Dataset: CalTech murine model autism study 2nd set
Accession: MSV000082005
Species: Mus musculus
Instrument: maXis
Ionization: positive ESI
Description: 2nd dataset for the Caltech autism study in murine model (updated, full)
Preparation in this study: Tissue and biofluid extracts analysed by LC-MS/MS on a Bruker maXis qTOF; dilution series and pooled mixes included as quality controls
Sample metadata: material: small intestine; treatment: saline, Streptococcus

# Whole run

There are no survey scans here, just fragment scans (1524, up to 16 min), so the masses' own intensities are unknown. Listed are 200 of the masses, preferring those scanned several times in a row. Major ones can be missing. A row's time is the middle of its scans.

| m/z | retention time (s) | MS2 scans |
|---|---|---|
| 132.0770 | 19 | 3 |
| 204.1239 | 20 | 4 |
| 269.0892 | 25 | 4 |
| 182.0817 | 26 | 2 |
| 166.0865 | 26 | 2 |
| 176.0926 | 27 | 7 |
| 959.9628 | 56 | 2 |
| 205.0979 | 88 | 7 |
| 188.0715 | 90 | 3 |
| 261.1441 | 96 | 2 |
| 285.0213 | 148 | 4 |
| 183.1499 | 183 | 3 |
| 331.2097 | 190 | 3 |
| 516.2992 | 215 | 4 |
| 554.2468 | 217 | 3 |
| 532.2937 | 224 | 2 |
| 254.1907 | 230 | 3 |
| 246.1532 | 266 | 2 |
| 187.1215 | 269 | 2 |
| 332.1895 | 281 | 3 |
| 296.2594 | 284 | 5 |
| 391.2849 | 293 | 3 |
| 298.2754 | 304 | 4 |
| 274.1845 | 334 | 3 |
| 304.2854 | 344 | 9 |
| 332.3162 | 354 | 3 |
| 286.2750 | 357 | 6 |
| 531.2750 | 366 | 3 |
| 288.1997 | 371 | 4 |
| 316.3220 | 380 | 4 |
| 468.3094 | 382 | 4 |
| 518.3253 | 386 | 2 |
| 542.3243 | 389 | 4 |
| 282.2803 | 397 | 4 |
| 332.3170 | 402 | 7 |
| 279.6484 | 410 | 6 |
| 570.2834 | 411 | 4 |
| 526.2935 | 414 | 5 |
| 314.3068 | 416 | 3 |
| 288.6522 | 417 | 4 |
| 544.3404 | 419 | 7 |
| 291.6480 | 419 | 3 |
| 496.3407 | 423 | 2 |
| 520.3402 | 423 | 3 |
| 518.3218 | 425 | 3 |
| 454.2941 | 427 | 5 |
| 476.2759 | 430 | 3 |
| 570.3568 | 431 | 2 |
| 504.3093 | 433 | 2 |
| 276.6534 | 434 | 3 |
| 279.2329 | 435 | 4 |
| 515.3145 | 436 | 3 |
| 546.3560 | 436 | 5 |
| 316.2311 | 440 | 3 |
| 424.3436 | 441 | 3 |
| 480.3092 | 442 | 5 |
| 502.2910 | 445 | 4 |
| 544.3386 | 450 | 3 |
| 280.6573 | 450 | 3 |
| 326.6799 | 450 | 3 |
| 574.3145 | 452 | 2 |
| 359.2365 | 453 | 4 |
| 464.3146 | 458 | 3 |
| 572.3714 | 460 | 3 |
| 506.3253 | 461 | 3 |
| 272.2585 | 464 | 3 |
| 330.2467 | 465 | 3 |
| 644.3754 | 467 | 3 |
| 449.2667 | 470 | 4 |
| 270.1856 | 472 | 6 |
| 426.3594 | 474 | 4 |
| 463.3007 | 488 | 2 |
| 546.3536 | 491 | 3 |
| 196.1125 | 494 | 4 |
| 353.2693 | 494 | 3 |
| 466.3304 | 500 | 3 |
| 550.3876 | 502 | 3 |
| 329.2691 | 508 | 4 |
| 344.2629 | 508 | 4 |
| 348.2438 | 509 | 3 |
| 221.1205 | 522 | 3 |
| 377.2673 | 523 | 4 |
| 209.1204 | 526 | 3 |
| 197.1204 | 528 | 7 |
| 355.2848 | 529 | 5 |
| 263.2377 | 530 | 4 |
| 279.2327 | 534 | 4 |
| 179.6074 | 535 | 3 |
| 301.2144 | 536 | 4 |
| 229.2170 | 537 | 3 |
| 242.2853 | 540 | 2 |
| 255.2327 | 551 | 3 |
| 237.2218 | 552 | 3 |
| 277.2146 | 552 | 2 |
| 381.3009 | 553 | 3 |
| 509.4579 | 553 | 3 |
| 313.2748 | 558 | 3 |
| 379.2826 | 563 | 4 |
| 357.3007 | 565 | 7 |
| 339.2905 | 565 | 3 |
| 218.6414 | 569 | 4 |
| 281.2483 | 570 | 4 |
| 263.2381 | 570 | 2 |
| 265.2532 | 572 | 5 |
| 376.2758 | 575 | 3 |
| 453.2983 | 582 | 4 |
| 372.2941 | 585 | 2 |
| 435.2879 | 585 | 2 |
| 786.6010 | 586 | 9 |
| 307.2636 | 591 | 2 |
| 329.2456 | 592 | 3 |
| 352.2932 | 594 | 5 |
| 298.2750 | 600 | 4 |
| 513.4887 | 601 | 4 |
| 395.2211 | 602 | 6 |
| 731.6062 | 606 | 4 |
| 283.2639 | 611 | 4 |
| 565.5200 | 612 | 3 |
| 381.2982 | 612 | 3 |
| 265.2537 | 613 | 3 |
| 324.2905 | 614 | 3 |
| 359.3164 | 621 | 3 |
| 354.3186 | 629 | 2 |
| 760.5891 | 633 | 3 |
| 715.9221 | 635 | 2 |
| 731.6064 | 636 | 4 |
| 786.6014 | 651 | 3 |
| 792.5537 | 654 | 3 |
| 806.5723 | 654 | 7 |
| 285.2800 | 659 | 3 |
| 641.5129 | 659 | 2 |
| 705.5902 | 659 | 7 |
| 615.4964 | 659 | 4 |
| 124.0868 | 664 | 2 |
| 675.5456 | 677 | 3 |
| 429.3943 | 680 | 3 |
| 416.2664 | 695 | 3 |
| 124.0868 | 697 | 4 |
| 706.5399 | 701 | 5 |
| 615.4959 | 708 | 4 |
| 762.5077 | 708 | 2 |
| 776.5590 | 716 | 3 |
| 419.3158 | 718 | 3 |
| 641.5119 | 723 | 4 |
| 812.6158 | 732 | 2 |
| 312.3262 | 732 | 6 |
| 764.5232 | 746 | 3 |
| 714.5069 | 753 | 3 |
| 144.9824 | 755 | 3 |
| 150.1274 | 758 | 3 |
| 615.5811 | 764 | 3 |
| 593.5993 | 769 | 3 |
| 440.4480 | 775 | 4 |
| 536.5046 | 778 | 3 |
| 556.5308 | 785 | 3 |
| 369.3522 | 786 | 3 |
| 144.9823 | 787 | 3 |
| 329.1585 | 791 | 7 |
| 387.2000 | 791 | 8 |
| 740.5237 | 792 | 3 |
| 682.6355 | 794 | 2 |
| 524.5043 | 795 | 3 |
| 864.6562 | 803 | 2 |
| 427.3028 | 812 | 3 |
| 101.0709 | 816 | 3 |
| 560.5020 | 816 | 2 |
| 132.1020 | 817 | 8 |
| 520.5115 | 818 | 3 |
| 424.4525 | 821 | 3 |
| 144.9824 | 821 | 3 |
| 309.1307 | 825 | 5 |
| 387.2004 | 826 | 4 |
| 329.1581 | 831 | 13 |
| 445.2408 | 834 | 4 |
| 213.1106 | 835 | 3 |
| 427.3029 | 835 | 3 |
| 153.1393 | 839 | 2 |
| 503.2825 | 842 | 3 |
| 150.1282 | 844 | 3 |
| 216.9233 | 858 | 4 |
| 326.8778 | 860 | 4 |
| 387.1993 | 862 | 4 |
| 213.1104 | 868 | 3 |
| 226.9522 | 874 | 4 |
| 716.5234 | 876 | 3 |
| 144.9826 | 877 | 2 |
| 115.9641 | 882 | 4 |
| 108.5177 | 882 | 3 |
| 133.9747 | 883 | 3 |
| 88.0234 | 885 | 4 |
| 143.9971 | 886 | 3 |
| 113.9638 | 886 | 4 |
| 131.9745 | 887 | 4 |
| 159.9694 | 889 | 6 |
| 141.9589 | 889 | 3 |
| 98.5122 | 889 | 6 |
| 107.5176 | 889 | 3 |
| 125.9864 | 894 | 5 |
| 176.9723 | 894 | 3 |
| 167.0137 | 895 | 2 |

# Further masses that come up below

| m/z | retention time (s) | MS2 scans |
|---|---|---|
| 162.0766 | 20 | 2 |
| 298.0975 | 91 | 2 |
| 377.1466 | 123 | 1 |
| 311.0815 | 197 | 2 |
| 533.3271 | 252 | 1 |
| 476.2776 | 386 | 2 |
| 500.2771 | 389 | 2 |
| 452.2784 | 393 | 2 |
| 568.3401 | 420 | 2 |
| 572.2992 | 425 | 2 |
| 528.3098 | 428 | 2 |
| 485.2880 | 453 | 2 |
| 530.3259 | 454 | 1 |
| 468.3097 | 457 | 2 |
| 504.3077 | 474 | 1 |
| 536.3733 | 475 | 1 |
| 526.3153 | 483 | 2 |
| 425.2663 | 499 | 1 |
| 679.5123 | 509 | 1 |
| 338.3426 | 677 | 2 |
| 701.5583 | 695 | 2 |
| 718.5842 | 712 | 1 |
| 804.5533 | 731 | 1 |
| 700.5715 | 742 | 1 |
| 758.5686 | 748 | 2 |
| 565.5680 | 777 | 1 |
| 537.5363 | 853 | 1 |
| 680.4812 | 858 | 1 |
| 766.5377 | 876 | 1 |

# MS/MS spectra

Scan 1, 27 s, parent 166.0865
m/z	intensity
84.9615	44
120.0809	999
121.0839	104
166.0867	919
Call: [M+H]+, C9H11NO2, NC(Cc1ccccc1)C(=O)O, Phenylalanine [level 2]. Compound class: Organic acids and derivatives / Carboxylic acids and derivatives.

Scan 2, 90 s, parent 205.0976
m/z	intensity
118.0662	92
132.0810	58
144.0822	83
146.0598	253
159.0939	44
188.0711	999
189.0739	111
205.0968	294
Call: C11H12N2O2, seen as [M+H]+. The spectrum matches Tryptophan, NC(Cc1c[nH]c2ccccc12)C(=O)O (MSI level 2). The spectrum does not separate it from O=C(O)CNCc1c[nH]c2ccccc12. Compound class: Organoheterocyclic compounds > Indoles and derivatives.

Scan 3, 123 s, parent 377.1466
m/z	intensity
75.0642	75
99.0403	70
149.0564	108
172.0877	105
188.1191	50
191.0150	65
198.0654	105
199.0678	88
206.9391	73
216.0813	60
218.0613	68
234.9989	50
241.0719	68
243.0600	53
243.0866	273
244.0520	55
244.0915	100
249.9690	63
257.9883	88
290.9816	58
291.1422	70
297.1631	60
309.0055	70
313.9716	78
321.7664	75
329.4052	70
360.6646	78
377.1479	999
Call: Tentatively Riboflavin, Cc1cc2nc3c(=O)[nH]c(=O)nc-3n(CC(O)C(O)C(O)CO)c2cc1C (C17H20N4O6, [M+H]+).

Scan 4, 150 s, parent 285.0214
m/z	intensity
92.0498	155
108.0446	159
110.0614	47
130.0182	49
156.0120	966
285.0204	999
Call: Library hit: Sulfachloropyridazine; C10H9ClN4O2S; [M+H]+; Nc1ccc(S(=O)(=O)Nc2ccc(Cl)nn2)cc1. Could also be Sulfaclozine (Nc1ccc(S(=O)(=O)Nc2cncc(Cl)n2)cc1). (Benzenoids / Benzene and substituted derivatives)

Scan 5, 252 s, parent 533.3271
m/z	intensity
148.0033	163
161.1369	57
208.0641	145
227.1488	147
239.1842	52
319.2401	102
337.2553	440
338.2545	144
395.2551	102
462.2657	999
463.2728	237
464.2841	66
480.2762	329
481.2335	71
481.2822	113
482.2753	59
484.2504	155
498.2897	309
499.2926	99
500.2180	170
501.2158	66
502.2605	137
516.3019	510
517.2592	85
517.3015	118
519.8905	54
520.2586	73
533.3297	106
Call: Losses from the precursor: NH3 to 516.3019, H2O + NH3 to 498.2897. Likely Taurocholic acid, CC(CCC(=O)NCCS(=O)(=O)O)C1CCC2C3C(O)CC4CC(O)CCC4(C)C3CC(O)C12C or a close isomer (C26H45NO7S, [M+NH4]+). Class: Steroids and steroid derivatives.
Possible structures for C26H45NO7S [M+NH4]+ (probability):
- Taurocholic acid, CC(CCC(=O)NCCS(=O)(=O)O)C1CCC2C3C(O)CC4CC(O)CCC4(C)C3CC(O)C12C: 0.21
- CC(CCC(=O)NCCS(=O)(=O)O)C1CCC2C3(O)CCC4CC(O)CCC4(C)C3CC(O)C12C: 0.09
- CC(CCC(=O)NCCS(=O)(=O)O)C1CCC2C3C(O)CC4CC(O)CCC4(C)C3(O)CCC12C: 0.05
- CC1CC(O)CC2CC(O)C3C(CC(O)C4(C)C(C(C)CCC(=O)NCCS(=O)(=O)O)CCC34)C12: 0.05
- CC(CCC(=O)NCCS(=O)(=O)O)C1C(O)CC2C3C(O)CC4CC(O)CCC4(C)C3CCC21C: 0.04
- something else: 0.56

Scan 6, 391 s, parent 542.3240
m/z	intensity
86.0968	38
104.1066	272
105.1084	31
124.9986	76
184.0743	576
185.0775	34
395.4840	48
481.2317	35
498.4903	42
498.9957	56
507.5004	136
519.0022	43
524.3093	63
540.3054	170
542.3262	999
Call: Lipid: LPC 20:5 (C28H48NO7P, [M+H]+).

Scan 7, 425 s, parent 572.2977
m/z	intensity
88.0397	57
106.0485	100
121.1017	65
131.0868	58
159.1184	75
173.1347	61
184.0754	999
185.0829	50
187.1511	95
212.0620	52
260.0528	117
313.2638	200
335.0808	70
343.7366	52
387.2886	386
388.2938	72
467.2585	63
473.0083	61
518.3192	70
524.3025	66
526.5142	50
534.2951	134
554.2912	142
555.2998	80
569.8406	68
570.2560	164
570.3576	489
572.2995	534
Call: Tentatively the lipid LPS 22:5 (C28H46NO9P, [M+H]+). A better scan would help confirm this.

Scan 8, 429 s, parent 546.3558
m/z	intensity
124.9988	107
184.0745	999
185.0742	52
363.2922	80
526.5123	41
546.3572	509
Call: Lipid: LPC 20:3 (C28H52NO7P, [M+H]+).

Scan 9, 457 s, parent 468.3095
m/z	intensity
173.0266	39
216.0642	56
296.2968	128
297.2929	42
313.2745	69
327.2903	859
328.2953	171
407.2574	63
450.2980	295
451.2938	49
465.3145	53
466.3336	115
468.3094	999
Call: Assigned ions: 450.2980 C22H45NO6P+, 327.2903 C20H39O3+, 313.2745 C19H37O3+, 296.2968 C19H38NO+. [M+H]+ of LPE 17:0, C22H46NO7P (rule-based lipid annotation).

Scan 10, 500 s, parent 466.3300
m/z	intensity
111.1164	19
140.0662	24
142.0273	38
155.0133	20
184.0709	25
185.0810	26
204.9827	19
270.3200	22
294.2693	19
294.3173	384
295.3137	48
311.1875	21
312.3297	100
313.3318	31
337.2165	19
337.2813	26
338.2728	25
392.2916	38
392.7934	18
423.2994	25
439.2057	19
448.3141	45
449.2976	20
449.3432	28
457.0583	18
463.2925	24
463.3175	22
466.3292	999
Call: Probably LPE O-18:1, C23H48NO6P, as [M+H]+.

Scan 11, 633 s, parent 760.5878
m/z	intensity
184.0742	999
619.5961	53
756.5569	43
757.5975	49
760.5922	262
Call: Level 3: PC 34:1 | C42H82NO8P | [M+H]+.

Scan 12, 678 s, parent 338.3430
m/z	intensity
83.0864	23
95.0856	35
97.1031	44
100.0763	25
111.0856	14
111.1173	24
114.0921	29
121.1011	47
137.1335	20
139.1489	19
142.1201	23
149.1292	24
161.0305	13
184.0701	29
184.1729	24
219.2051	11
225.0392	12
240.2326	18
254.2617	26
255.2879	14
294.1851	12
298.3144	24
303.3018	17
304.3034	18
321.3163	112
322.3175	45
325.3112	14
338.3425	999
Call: Losses from the precursor: NH3 to 321.3163. Probably FA 22:1 amide, C22H43NO, as [M+H]+.

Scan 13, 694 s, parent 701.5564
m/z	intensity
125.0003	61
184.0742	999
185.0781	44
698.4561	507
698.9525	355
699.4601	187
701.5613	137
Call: SM 34:2;O2, C39H77N2O6P, [M+H]+; sphingomyelin by its class-specific fragments.

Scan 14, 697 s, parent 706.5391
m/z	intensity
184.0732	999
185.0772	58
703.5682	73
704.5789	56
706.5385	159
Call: PC 30:0, C38H76NO8P, [M+H]+; phosphatidylcholine by its class-specific fragments.

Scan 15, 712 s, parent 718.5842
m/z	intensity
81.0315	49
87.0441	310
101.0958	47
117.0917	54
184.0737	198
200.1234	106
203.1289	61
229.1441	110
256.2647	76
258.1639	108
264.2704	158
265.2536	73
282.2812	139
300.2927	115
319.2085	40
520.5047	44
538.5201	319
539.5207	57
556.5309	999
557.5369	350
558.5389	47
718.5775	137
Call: Losses from the precursor: C6H10O5 to 556.5309, C6H12O6 to 538.5201. Tentatively the lipid HexCer 34:0;O3 (C40H79NO9, [M+H]+). A better scan would help confirm this.

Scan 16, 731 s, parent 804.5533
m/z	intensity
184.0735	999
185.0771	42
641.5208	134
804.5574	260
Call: Level 3: PC 38:7 | C46H78NO8P | [M+H]+.

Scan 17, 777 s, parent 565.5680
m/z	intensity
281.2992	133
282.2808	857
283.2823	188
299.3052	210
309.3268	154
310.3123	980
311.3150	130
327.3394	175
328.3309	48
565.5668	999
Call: [M+H]+ of C36H72N2O2; a weak lead is N-[2-(hexadecanoylamino)ethyl]octadecanamide, CCCCCCCCCCCCCCCCCC(=O)NCCNC(=O)CCCCCCCCCCCCCCC or something close to it. Class: Fatty Acyls.
Possible structures for C36H72N2O2 [M+H]+ (probability):
- N-[2-(hexadecanoylamino)ethyl]octadecanamide, CCCCCCCCCCCCCCCCCC(=O)NCCNC(=O)CCCCCCCCCCCCCCC: 0.47
- something else: 0.53

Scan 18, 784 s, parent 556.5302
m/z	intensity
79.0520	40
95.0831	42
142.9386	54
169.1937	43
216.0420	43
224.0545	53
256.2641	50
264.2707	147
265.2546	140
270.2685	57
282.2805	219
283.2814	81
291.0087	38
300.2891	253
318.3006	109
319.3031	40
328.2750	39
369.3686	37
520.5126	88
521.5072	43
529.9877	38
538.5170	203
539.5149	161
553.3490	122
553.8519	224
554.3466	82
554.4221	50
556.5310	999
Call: Probably Cer 34:0;O3, C34H69NO4, as [M+H]+.

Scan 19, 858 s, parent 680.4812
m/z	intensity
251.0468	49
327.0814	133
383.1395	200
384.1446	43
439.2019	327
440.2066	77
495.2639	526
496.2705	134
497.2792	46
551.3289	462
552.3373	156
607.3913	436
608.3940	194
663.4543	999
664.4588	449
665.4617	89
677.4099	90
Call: Losses from the precursor: NH3 to 663.4543. Likely Tris(2,4-di-tert-butylphenyl)phosphate, CC(C)(C)c1ccc(OP(=O)(Oc2ccc(C(C)(C)C)cc2C(C)(C)C)Oc2ccc(C(C)(C)C)cc2C(C)(C)C)c(C(C)(C)C)c1 (C42H63O4P, [M+NH4]+). Class: Organic phosphoric acids and derivatives. A better scan would help confirm this.
Possible structures for C42H63O4P [M+NH4]+ (probability):
- Tris(2,4-di-tert-butylphenyl)phosphate, CC(C)(C)c1ccc(OP(=O)(Oc2ccc(C(C)(C)C)cc2C(C)(C)C)Oc2ccc(C(C)(C)C)cc2C(C)(C)C)c(C(C)(C)C)c1: 0.75
- something else: 0.25

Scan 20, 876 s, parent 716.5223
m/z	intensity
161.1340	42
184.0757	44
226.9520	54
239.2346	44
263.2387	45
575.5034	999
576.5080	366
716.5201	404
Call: [M+H]+ of PE 34:2, C39H74NO8P (rule-based lipid annotation).

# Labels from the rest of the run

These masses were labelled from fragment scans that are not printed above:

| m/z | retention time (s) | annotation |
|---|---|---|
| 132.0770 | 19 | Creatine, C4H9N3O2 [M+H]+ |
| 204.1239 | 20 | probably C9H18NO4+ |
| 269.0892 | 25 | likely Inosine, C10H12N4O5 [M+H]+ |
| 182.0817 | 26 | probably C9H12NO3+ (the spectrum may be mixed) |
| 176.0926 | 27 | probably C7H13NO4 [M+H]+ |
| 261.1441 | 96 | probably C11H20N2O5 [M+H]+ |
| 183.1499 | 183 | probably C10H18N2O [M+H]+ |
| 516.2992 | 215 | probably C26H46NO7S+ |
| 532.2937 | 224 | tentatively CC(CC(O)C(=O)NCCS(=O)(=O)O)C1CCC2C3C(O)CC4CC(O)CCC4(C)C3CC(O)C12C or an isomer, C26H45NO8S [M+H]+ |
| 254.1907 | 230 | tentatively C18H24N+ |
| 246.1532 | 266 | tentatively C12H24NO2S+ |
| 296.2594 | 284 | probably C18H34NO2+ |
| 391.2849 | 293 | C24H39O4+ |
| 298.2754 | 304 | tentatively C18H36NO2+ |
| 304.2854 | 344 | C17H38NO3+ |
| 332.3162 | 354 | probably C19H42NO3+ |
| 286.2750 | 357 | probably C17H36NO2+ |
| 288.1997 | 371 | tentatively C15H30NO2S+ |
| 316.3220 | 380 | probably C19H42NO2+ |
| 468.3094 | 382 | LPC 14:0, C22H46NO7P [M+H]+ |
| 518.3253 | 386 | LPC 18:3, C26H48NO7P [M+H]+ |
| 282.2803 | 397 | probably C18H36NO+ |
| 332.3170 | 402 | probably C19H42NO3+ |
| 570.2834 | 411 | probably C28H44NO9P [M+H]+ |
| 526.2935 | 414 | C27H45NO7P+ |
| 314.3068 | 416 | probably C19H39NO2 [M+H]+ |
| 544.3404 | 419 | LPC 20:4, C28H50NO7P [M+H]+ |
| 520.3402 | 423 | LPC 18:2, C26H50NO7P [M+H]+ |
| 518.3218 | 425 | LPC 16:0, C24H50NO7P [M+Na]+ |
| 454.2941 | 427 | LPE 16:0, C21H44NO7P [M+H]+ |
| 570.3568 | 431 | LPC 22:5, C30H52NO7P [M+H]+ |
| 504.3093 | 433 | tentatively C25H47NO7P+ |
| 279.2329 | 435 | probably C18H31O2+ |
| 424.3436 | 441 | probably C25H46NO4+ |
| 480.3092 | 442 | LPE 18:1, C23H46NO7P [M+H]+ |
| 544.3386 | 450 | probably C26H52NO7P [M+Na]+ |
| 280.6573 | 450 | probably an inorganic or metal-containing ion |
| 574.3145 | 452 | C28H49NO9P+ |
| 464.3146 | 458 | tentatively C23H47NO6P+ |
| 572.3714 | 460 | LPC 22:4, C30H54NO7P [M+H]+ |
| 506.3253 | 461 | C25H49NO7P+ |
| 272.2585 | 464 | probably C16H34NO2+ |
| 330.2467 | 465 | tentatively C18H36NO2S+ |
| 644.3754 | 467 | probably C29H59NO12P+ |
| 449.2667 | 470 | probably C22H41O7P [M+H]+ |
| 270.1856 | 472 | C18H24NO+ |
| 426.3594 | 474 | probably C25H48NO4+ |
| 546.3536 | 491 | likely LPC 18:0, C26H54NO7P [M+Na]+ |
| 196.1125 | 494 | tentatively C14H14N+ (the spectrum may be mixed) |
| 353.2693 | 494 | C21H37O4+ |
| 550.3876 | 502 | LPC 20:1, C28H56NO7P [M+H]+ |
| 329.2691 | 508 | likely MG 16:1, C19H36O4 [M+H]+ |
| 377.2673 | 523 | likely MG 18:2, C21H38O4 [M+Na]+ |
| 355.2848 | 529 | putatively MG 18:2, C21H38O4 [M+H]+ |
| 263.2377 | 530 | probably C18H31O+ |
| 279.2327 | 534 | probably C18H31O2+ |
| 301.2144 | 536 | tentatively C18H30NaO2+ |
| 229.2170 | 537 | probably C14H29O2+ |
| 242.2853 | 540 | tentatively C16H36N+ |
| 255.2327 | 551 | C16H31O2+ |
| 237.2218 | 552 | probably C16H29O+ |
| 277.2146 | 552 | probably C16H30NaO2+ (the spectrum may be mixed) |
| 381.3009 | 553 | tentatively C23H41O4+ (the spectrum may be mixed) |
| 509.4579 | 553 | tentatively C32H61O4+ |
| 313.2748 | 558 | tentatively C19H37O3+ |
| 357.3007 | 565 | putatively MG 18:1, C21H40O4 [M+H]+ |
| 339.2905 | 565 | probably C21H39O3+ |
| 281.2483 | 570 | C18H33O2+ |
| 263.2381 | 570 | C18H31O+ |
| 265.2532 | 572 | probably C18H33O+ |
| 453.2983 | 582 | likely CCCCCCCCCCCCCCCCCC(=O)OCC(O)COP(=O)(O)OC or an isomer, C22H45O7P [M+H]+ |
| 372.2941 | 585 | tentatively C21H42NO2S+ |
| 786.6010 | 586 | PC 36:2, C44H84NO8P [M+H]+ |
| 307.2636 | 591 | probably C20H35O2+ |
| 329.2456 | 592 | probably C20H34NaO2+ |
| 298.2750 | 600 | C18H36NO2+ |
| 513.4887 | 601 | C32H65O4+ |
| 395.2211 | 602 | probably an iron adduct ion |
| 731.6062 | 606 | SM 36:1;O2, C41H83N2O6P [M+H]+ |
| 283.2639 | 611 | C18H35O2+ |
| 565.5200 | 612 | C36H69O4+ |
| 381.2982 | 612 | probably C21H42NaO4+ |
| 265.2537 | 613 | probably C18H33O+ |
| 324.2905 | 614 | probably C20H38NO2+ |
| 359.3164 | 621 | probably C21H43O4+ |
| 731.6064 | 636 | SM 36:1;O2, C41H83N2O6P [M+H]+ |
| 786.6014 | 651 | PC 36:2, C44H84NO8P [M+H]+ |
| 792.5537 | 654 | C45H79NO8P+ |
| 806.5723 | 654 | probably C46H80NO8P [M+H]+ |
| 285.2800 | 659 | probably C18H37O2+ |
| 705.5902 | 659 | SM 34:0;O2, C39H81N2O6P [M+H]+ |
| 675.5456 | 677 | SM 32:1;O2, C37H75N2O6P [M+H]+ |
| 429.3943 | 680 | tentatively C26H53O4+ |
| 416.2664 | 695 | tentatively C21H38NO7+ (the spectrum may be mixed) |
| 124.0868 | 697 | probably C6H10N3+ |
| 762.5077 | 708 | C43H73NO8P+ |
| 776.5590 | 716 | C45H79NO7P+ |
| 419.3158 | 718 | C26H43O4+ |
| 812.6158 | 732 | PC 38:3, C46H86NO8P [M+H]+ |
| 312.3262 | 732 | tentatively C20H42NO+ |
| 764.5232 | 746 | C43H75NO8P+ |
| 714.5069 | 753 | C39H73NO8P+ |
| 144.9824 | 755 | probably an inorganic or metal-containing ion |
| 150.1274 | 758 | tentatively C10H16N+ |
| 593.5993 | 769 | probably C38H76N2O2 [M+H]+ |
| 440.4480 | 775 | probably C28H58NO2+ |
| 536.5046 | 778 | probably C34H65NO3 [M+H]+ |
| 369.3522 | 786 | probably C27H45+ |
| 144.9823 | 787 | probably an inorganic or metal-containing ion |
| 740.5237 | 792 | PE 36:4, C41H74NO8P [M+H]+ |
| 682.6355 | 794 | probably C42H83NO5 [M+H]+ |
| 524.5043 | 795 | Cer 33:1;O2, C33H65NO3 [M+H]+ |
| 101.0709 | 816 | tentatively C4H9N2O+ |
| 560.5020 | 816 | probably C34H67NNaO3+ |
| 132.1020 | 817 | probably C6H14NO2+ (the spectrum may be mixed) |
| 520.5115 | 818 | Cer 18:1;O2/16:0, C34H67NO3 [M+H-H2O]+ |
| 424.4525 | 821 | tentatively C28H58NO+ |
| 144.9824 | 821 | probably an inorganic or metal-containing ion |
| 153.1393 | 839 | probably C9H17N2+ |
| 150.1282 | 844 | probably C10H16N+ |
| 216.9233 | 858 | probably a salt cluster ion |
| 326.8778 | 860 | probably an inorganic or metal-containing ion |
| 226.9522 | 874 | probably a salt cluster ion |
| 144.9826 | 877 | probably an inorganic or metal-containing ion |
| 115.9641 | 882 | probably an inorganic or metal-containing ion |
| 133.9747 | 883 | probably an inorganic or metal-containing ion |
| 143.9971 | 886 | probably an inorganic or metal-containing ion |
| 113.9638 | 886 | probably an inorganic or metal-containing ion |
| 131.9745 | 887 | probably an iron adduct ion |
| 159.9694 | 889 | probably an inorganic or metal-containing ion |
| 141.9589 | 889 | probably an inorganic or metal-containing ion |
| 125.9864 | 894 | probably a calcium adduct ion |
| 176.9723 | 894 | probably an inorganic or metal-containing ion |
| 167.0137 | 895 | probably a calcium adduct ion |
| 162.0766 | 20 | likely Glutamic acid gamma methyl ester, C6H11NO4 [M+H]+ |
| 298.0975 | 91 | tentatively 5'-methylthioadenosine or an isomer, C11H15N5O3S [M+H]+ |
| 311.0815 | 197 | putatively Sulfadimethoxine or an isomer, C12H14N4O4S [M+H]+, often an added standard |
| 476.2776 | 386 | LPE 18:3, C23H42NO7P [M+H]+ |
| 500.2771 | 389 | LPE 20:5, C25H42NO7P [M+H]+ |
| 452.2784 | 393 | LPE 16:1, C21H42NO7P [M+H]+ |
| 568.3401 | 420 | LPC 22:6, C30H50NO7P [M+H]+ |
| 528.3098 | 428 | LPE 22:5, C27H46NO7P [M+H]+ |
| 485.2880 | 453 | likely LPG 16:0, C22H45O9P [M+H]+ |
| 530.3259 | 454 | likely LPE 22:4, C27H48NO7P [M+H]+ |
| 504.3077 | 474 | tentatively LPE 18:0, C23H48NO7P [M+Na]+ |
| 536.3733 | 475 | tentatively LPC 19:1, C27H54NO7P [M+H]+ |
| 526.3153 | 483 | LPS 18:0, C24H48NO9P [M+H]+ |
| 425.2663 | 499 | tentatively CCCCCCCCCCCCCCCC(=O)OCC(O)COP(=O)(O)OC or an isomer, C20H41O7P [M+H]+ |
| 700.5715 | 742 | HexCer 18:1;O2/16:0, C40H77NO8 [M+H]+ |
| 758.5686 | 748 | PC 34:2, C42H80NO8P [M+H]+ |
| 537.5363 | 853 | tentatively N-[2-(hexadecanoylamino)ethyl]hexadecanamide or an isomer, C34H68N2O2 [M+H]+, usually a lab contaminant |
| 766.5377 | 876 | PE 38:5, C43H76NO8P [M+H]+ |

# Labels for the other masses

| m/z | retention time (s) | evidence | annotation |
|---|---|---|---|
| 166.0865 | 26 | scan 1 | putatively Phenylalanine, C9H11NO2 [M+H]+ |
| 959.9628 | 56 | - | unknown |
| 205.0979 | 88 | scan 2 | putatively Tryptophan or an isomer, C11H12N2O2 [M+H]+ |
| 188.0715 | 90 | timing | probably [M+H-NH3]+ of the molecule that gives 205.0979 (putatively Tryptophan or an isomer) |
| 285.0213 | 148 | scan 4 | putatively Sulfachloropyridazine or an isomer, C10H9ClN4O2S [M+H]+, often an added standard |
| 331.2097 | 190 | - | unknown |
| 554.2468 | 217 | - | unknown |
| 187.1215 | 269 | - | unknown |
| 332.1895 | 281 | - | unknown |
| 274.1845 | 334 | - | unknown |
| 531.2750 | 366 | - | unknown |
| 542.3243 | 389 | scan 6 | LPC 20:5, C28H48NO7P [M+H]+ |
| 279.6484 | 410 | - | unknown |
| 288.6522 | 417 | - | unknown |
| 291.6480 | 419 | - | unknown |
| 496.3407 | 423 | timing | probably [M+H]+ of the molecule that gives 518.3218 (LPC 16:0) |
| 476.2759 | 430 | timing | probably [M+Na]+ of the molecule that gives 454.2941 (LPE 16:0) |
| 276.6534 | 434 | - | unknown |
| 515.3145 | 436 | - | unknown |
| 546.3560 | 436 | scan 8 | LPC 20:3, C28H52NO7P [M+H]+ |
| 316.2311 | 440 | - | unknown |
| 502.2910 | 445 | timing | probably [M+Na]+ of the molecule that gives 480.3092 (LPE 18:1) |
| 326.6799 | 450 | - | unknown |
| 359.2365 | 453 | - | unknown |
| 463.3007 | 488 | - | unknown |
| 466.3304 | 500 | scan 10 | likely LPE O-18:1, C23H48NO6P [M+H]+ |
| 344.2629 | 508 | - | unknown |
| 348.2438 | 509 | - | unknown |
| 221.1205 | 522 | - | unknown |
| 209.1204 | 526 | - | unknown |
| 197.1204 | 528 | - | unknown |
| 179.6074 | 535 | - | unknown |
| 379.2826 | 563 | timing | probably [M+Na]+ of the molecule that gives 357.3007 (putatively MG 18:1) |
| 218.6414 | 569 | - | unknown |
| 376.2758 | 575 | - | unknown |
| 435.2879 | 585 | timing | probably [M+H-H2O]+ of the molecule that gives 453.2983 (likely CCCCCCCCCCCCCCCCCC(=O)OCC(O)COP(=O)(O)OC or an isomer) |
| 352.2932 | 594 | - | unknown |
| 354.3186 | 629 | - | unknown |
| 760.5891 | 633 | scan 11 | PC 34:1, C42H82NO8P [M+H]+ |
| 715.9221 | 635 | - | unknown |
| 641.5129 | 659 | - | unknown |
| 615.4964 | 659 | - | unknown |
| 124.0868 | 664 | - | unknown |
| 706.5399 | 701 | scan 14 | PC 30:0, C38H76NO8P [M+H]+ |
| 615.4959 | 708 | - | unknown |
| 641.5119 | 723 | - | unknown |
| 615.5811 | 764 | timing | probably [M+Na]+ of the molecule that gives 593.5993 (C38H76N2O2) |
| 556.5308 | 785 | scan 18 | likely Cer 34:0;O3, C34H69NO4 [M+H]+ |
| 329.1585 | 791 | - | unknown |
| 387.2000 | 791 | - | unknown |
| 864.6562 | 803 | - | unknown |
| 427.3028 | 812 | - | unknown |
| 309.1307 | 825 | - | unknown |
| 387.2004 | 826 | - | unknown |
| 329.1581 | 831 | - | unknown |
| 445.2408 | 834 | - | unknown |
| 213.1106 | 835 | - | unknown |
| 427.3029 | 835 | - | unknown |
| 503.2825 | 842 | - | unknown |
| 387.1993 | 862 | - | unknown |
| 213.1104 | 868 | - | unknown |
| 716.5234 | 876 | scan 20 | PE 34:2, C39H74NO8P [M+H]+ |
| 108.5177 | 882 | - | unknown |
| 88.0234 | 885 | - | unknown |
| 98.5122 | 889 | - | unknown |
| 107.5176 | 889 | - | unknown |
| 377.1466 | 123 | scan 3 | tentatively Riboflavin, C17H20N4O6 [M+H]+ |
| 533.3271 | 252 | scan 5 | likely Taurocholic acid or an isomer, C26H45NO7S [M+NH4]+ |
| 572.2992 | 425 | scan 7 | tentatively LPS 22:5, C28H46NO9P [M+H]+ |
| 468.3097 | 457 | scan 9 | LPE 17:0, C22H46NO7P [M+H]+ |
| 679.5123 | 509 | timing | probably [2M+Na]+ of the molecule that gives 329.2691 (likely MG 16:1) |
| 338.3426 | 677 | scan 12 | likely FA 22:1 amide, C22H43NO [M+H]+, usually a lab contaminant |
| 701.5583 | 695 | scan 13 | SM 34:2;O2, C39H77N2O6P [M+H]+ |
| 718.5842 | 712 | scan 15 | tentatively HexCer 34:0;O3, C40H79NO9 [M+H]+ |
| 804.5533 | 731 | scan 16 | PC 38:7, C46H78NO8P [M+H]+ |
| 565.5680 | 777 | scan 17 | tentatively N-[2-(hexadecanoylamino)ethyl]octadecanamide or an isomer, C36H72N2O2 [M+H]+, usually a lab contaminant |
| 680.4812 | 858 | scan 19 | likely Tris(2,4-di-tert-butylphenyl)phosphate, C42H63O4P [M+NH4]+, usually a lab contaminant |

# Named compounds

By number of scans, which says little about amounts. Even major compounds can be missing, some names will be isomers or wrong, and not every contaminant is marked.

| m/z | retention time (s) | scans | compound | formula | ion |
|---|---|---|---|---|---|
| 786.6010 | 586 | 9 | PC 36:2 | C44H84NO8P | [M+H]+ |
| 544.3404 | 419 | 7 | LPC 20:4 | C28H50NO7P | [M+H]+ |
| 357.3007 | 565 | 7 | putatively MG 18:1 | C21H40O4 | [M+H]+ |
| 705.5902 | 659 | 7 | SM 34:0;O2 | C39H81N2O6P | [M+H]+ |
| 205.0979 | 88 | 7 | putatively Tryptophan or an isomer | C11H12N2O2 | [M+H]+ |
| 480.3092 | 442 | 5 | LPE 18:1 | C23H46NO7P | [M+H]+ |
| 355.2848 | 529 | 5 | putatively MG 18:2 | C21H38O4 | [M+H]+ |
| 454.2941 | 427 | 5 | LPE 16:0 | C21H44NO7P | [M+H]+ |
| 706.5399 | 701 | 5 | PC 30:0 | C38H76NO8P | [M+H]+ |
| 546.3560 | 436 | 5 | LPC 20:3 | C28H52NO7P | [M+H]+ |
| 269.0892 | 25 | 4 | likely Inosine | C10H12N4O5 | [M+H]+ |
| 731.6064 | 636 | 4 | SM 36:1;O2 | C41H83N2O6P | [M+H]+ |
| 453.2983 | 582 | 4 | likely CCCCCCCCCCCCCCCCCC(=O)OCC(O)COP(=O)(O)OC or an isomer | C22H45O7P | [M+H]+ |
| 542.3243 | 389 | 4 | LPC 20:5 | C28H48NO7P | [M+H]+ |
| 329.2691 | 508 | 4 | likely MG 16:1 | C19H36O4 | [M+H]+ |
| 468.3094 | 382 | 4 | LPC 14:0 | C22H46NO7P | [M+H]+ |
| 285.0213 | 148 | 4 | putatively Sulfachloropyridazine or an isomer, often an added standard | C10H9ClN4O2S | [M+H]+ |
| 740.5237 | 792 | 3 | PE 36:4 | C41H74NO8P | [M+H]+ |
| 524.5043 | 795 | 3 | Cer 33:1;O2 | C33H65NO3 | [M+H]+ |
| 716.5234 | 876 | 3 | PE 34:2 | C39H74NO8P | [M+H]+ |
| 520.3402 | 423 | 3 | LPC 18:2 | C26H50NO7P | [M+H]+ |
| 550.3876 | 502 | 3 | LPC 20:1 | C28H56NO7P | [M+H]+ |
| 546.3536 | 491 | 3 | likely LPC 18:0 | C26H54NO7P | [M+Na]+ |
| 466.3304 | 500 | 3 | likely LPE O-18:1 | C23H48NO6P | [M+H]+ |
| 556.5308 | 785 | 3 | likely Cer 34:0;O3 | C34H69NO4 | [M+H]+ |
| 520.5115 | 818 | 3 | Cer 18:1;O2/16:0 | C34H67NO3 | [M+H-H2O]+ |
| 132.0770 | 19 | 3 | Creatine | C4H9N3O2 | [M+H]+ |
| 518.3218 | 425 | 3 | LPC 16:0 | C24H50NO7P | [M+Na]+ |
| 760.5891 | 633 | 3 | PC 34:1 | C42H82NO8P | [M+H]+ |
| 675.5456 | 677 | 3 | SM 32:1;O2 | C37H75N2O6P | [M+H]+ |
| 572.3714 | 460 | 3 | LPC 22:4 | C30H54NO7P | [M+H]+ |
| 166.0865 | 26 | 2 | putatively Phenylalanine | C9H11NO2 | [M+H]+ |
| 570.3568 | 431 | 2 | LPC 22:5 | C30H52NO7P | [M+H]+ |
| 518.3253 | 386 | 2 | LPC 18:3 | C26H48NO7P | [M+H]+ |
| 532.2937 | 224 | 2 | tentatively CC(CC(O)C(=O)NCCS(=O)(=O)O)C1CCC2C3C(O)CC4CC(O)CCC4(C)C3CC(O)C12C or an isomer | C26H45NO8S | [M+H]+ |
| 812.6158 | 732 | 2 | PC 38:3 | C46H86NO8P | [M+H]+ |
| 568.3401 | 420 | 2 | LPC 22:6 | C30H50NO7P | [M+H]+ |
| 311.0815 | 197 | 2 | putatively Sulfadimethoxine or an isomer, often an added standard | C12H14N4O4S | [M+H]+ |
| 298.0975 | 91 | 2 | tentatively 5'-methylthioadenosine or an isomer | C11H15N5O3S | [M+H]+ |
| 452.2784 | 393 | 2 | LPE 16:1 | C21H42NO7P | [M+H]+ |
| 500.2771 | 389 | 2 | LPE 20:5 | C25H42NO7P | [M+H]+ |
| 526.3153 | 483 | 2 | LPS 18:0 | C24H48NO9P | [M+H]+ |
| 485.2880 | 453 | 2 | likely LPG 16:0 | C22H45O9P | [M+H]+ |
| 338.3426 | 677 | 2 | likely FA 22:1 amide, usually a lab contaminant | C22H43NO | [M+H]+ |
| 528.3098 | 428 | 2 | LPE 22:5 | C27H46NO7P | [M+H]+ |
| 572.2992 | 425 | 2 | tentatively LPS 22:5 | C28H46NO9P | [M+H]+ |
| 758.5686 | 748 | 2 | PC 34:2 | C42H80NO8P | [M+H]+ |
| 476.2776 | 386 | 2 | LPE 18:3 | C23H42NO7P | [M+H]+ |
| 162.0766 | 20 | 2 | likely Glutamic acid gamma methyl ester | C6H11NO4 | [M+H]+ |
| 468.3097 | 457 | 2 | LPE 17:0 | C22H46NO7P | [M+H]+ |
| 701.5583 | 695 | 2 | SM 34:2;O2 | C39H77N2O6P | [M+H]+ |
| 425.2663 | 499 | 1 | tentatively CCCCCCCCCCCCCCCC(=O)OCC(O)COP(=O)(O)OC or an isomer | C20H41O7P | [M+H]+ |
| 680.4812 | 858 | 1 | likely Tris(2,4-di-tert-butylphenyl)phosphate, usually a lab contaminant | C42H63O4P | [M+NH4]+ |
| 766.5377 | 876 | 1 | PE 38:5 | C43H76NO8P | [M+H]+ |
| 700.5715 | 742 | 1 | HexCer 18:1;O2/16:0 | C40H77NO8 | [M+H]+ |
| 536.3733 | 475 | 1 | tentatively LPC 19:1 | C27H54NO7P | [M+H]+ |
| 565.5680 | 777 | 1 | tentatively N-[2-(hexadecanoylamino)ethyl]octadecanamide or an isomer, usually a lab contaminant | C36H72N2O2 | [M+H]+ |
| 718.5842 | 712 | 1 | tentatively HexCer 34:0;O3 | C40H79NO9 | [M+H]+ |
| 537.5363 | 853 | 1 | tentatively N-[2-(hexadecanoylamino)ethyl]hexadecanamide or an isomer, usually a lab contaminant | C34H68N2O2 | [M+H]+ |
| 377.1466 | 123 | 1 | tentatively Riboflavin | C17H20N4O6 | [M+H]+ |
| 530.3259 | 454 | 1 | likely LPE 22:4 | C27H48NO7P | [M+H]+ |
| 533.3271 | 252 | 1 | likely Taurocholic acid or an isomer | C26H45NO7S | [M+NH4]+ |
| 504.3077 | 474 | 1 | tentatively LPE 18:0 | C23H48NO7P | [M+Na]+ |
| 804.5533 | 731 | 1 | PC 38:7 | C46H78NO8P | [M+H]+ |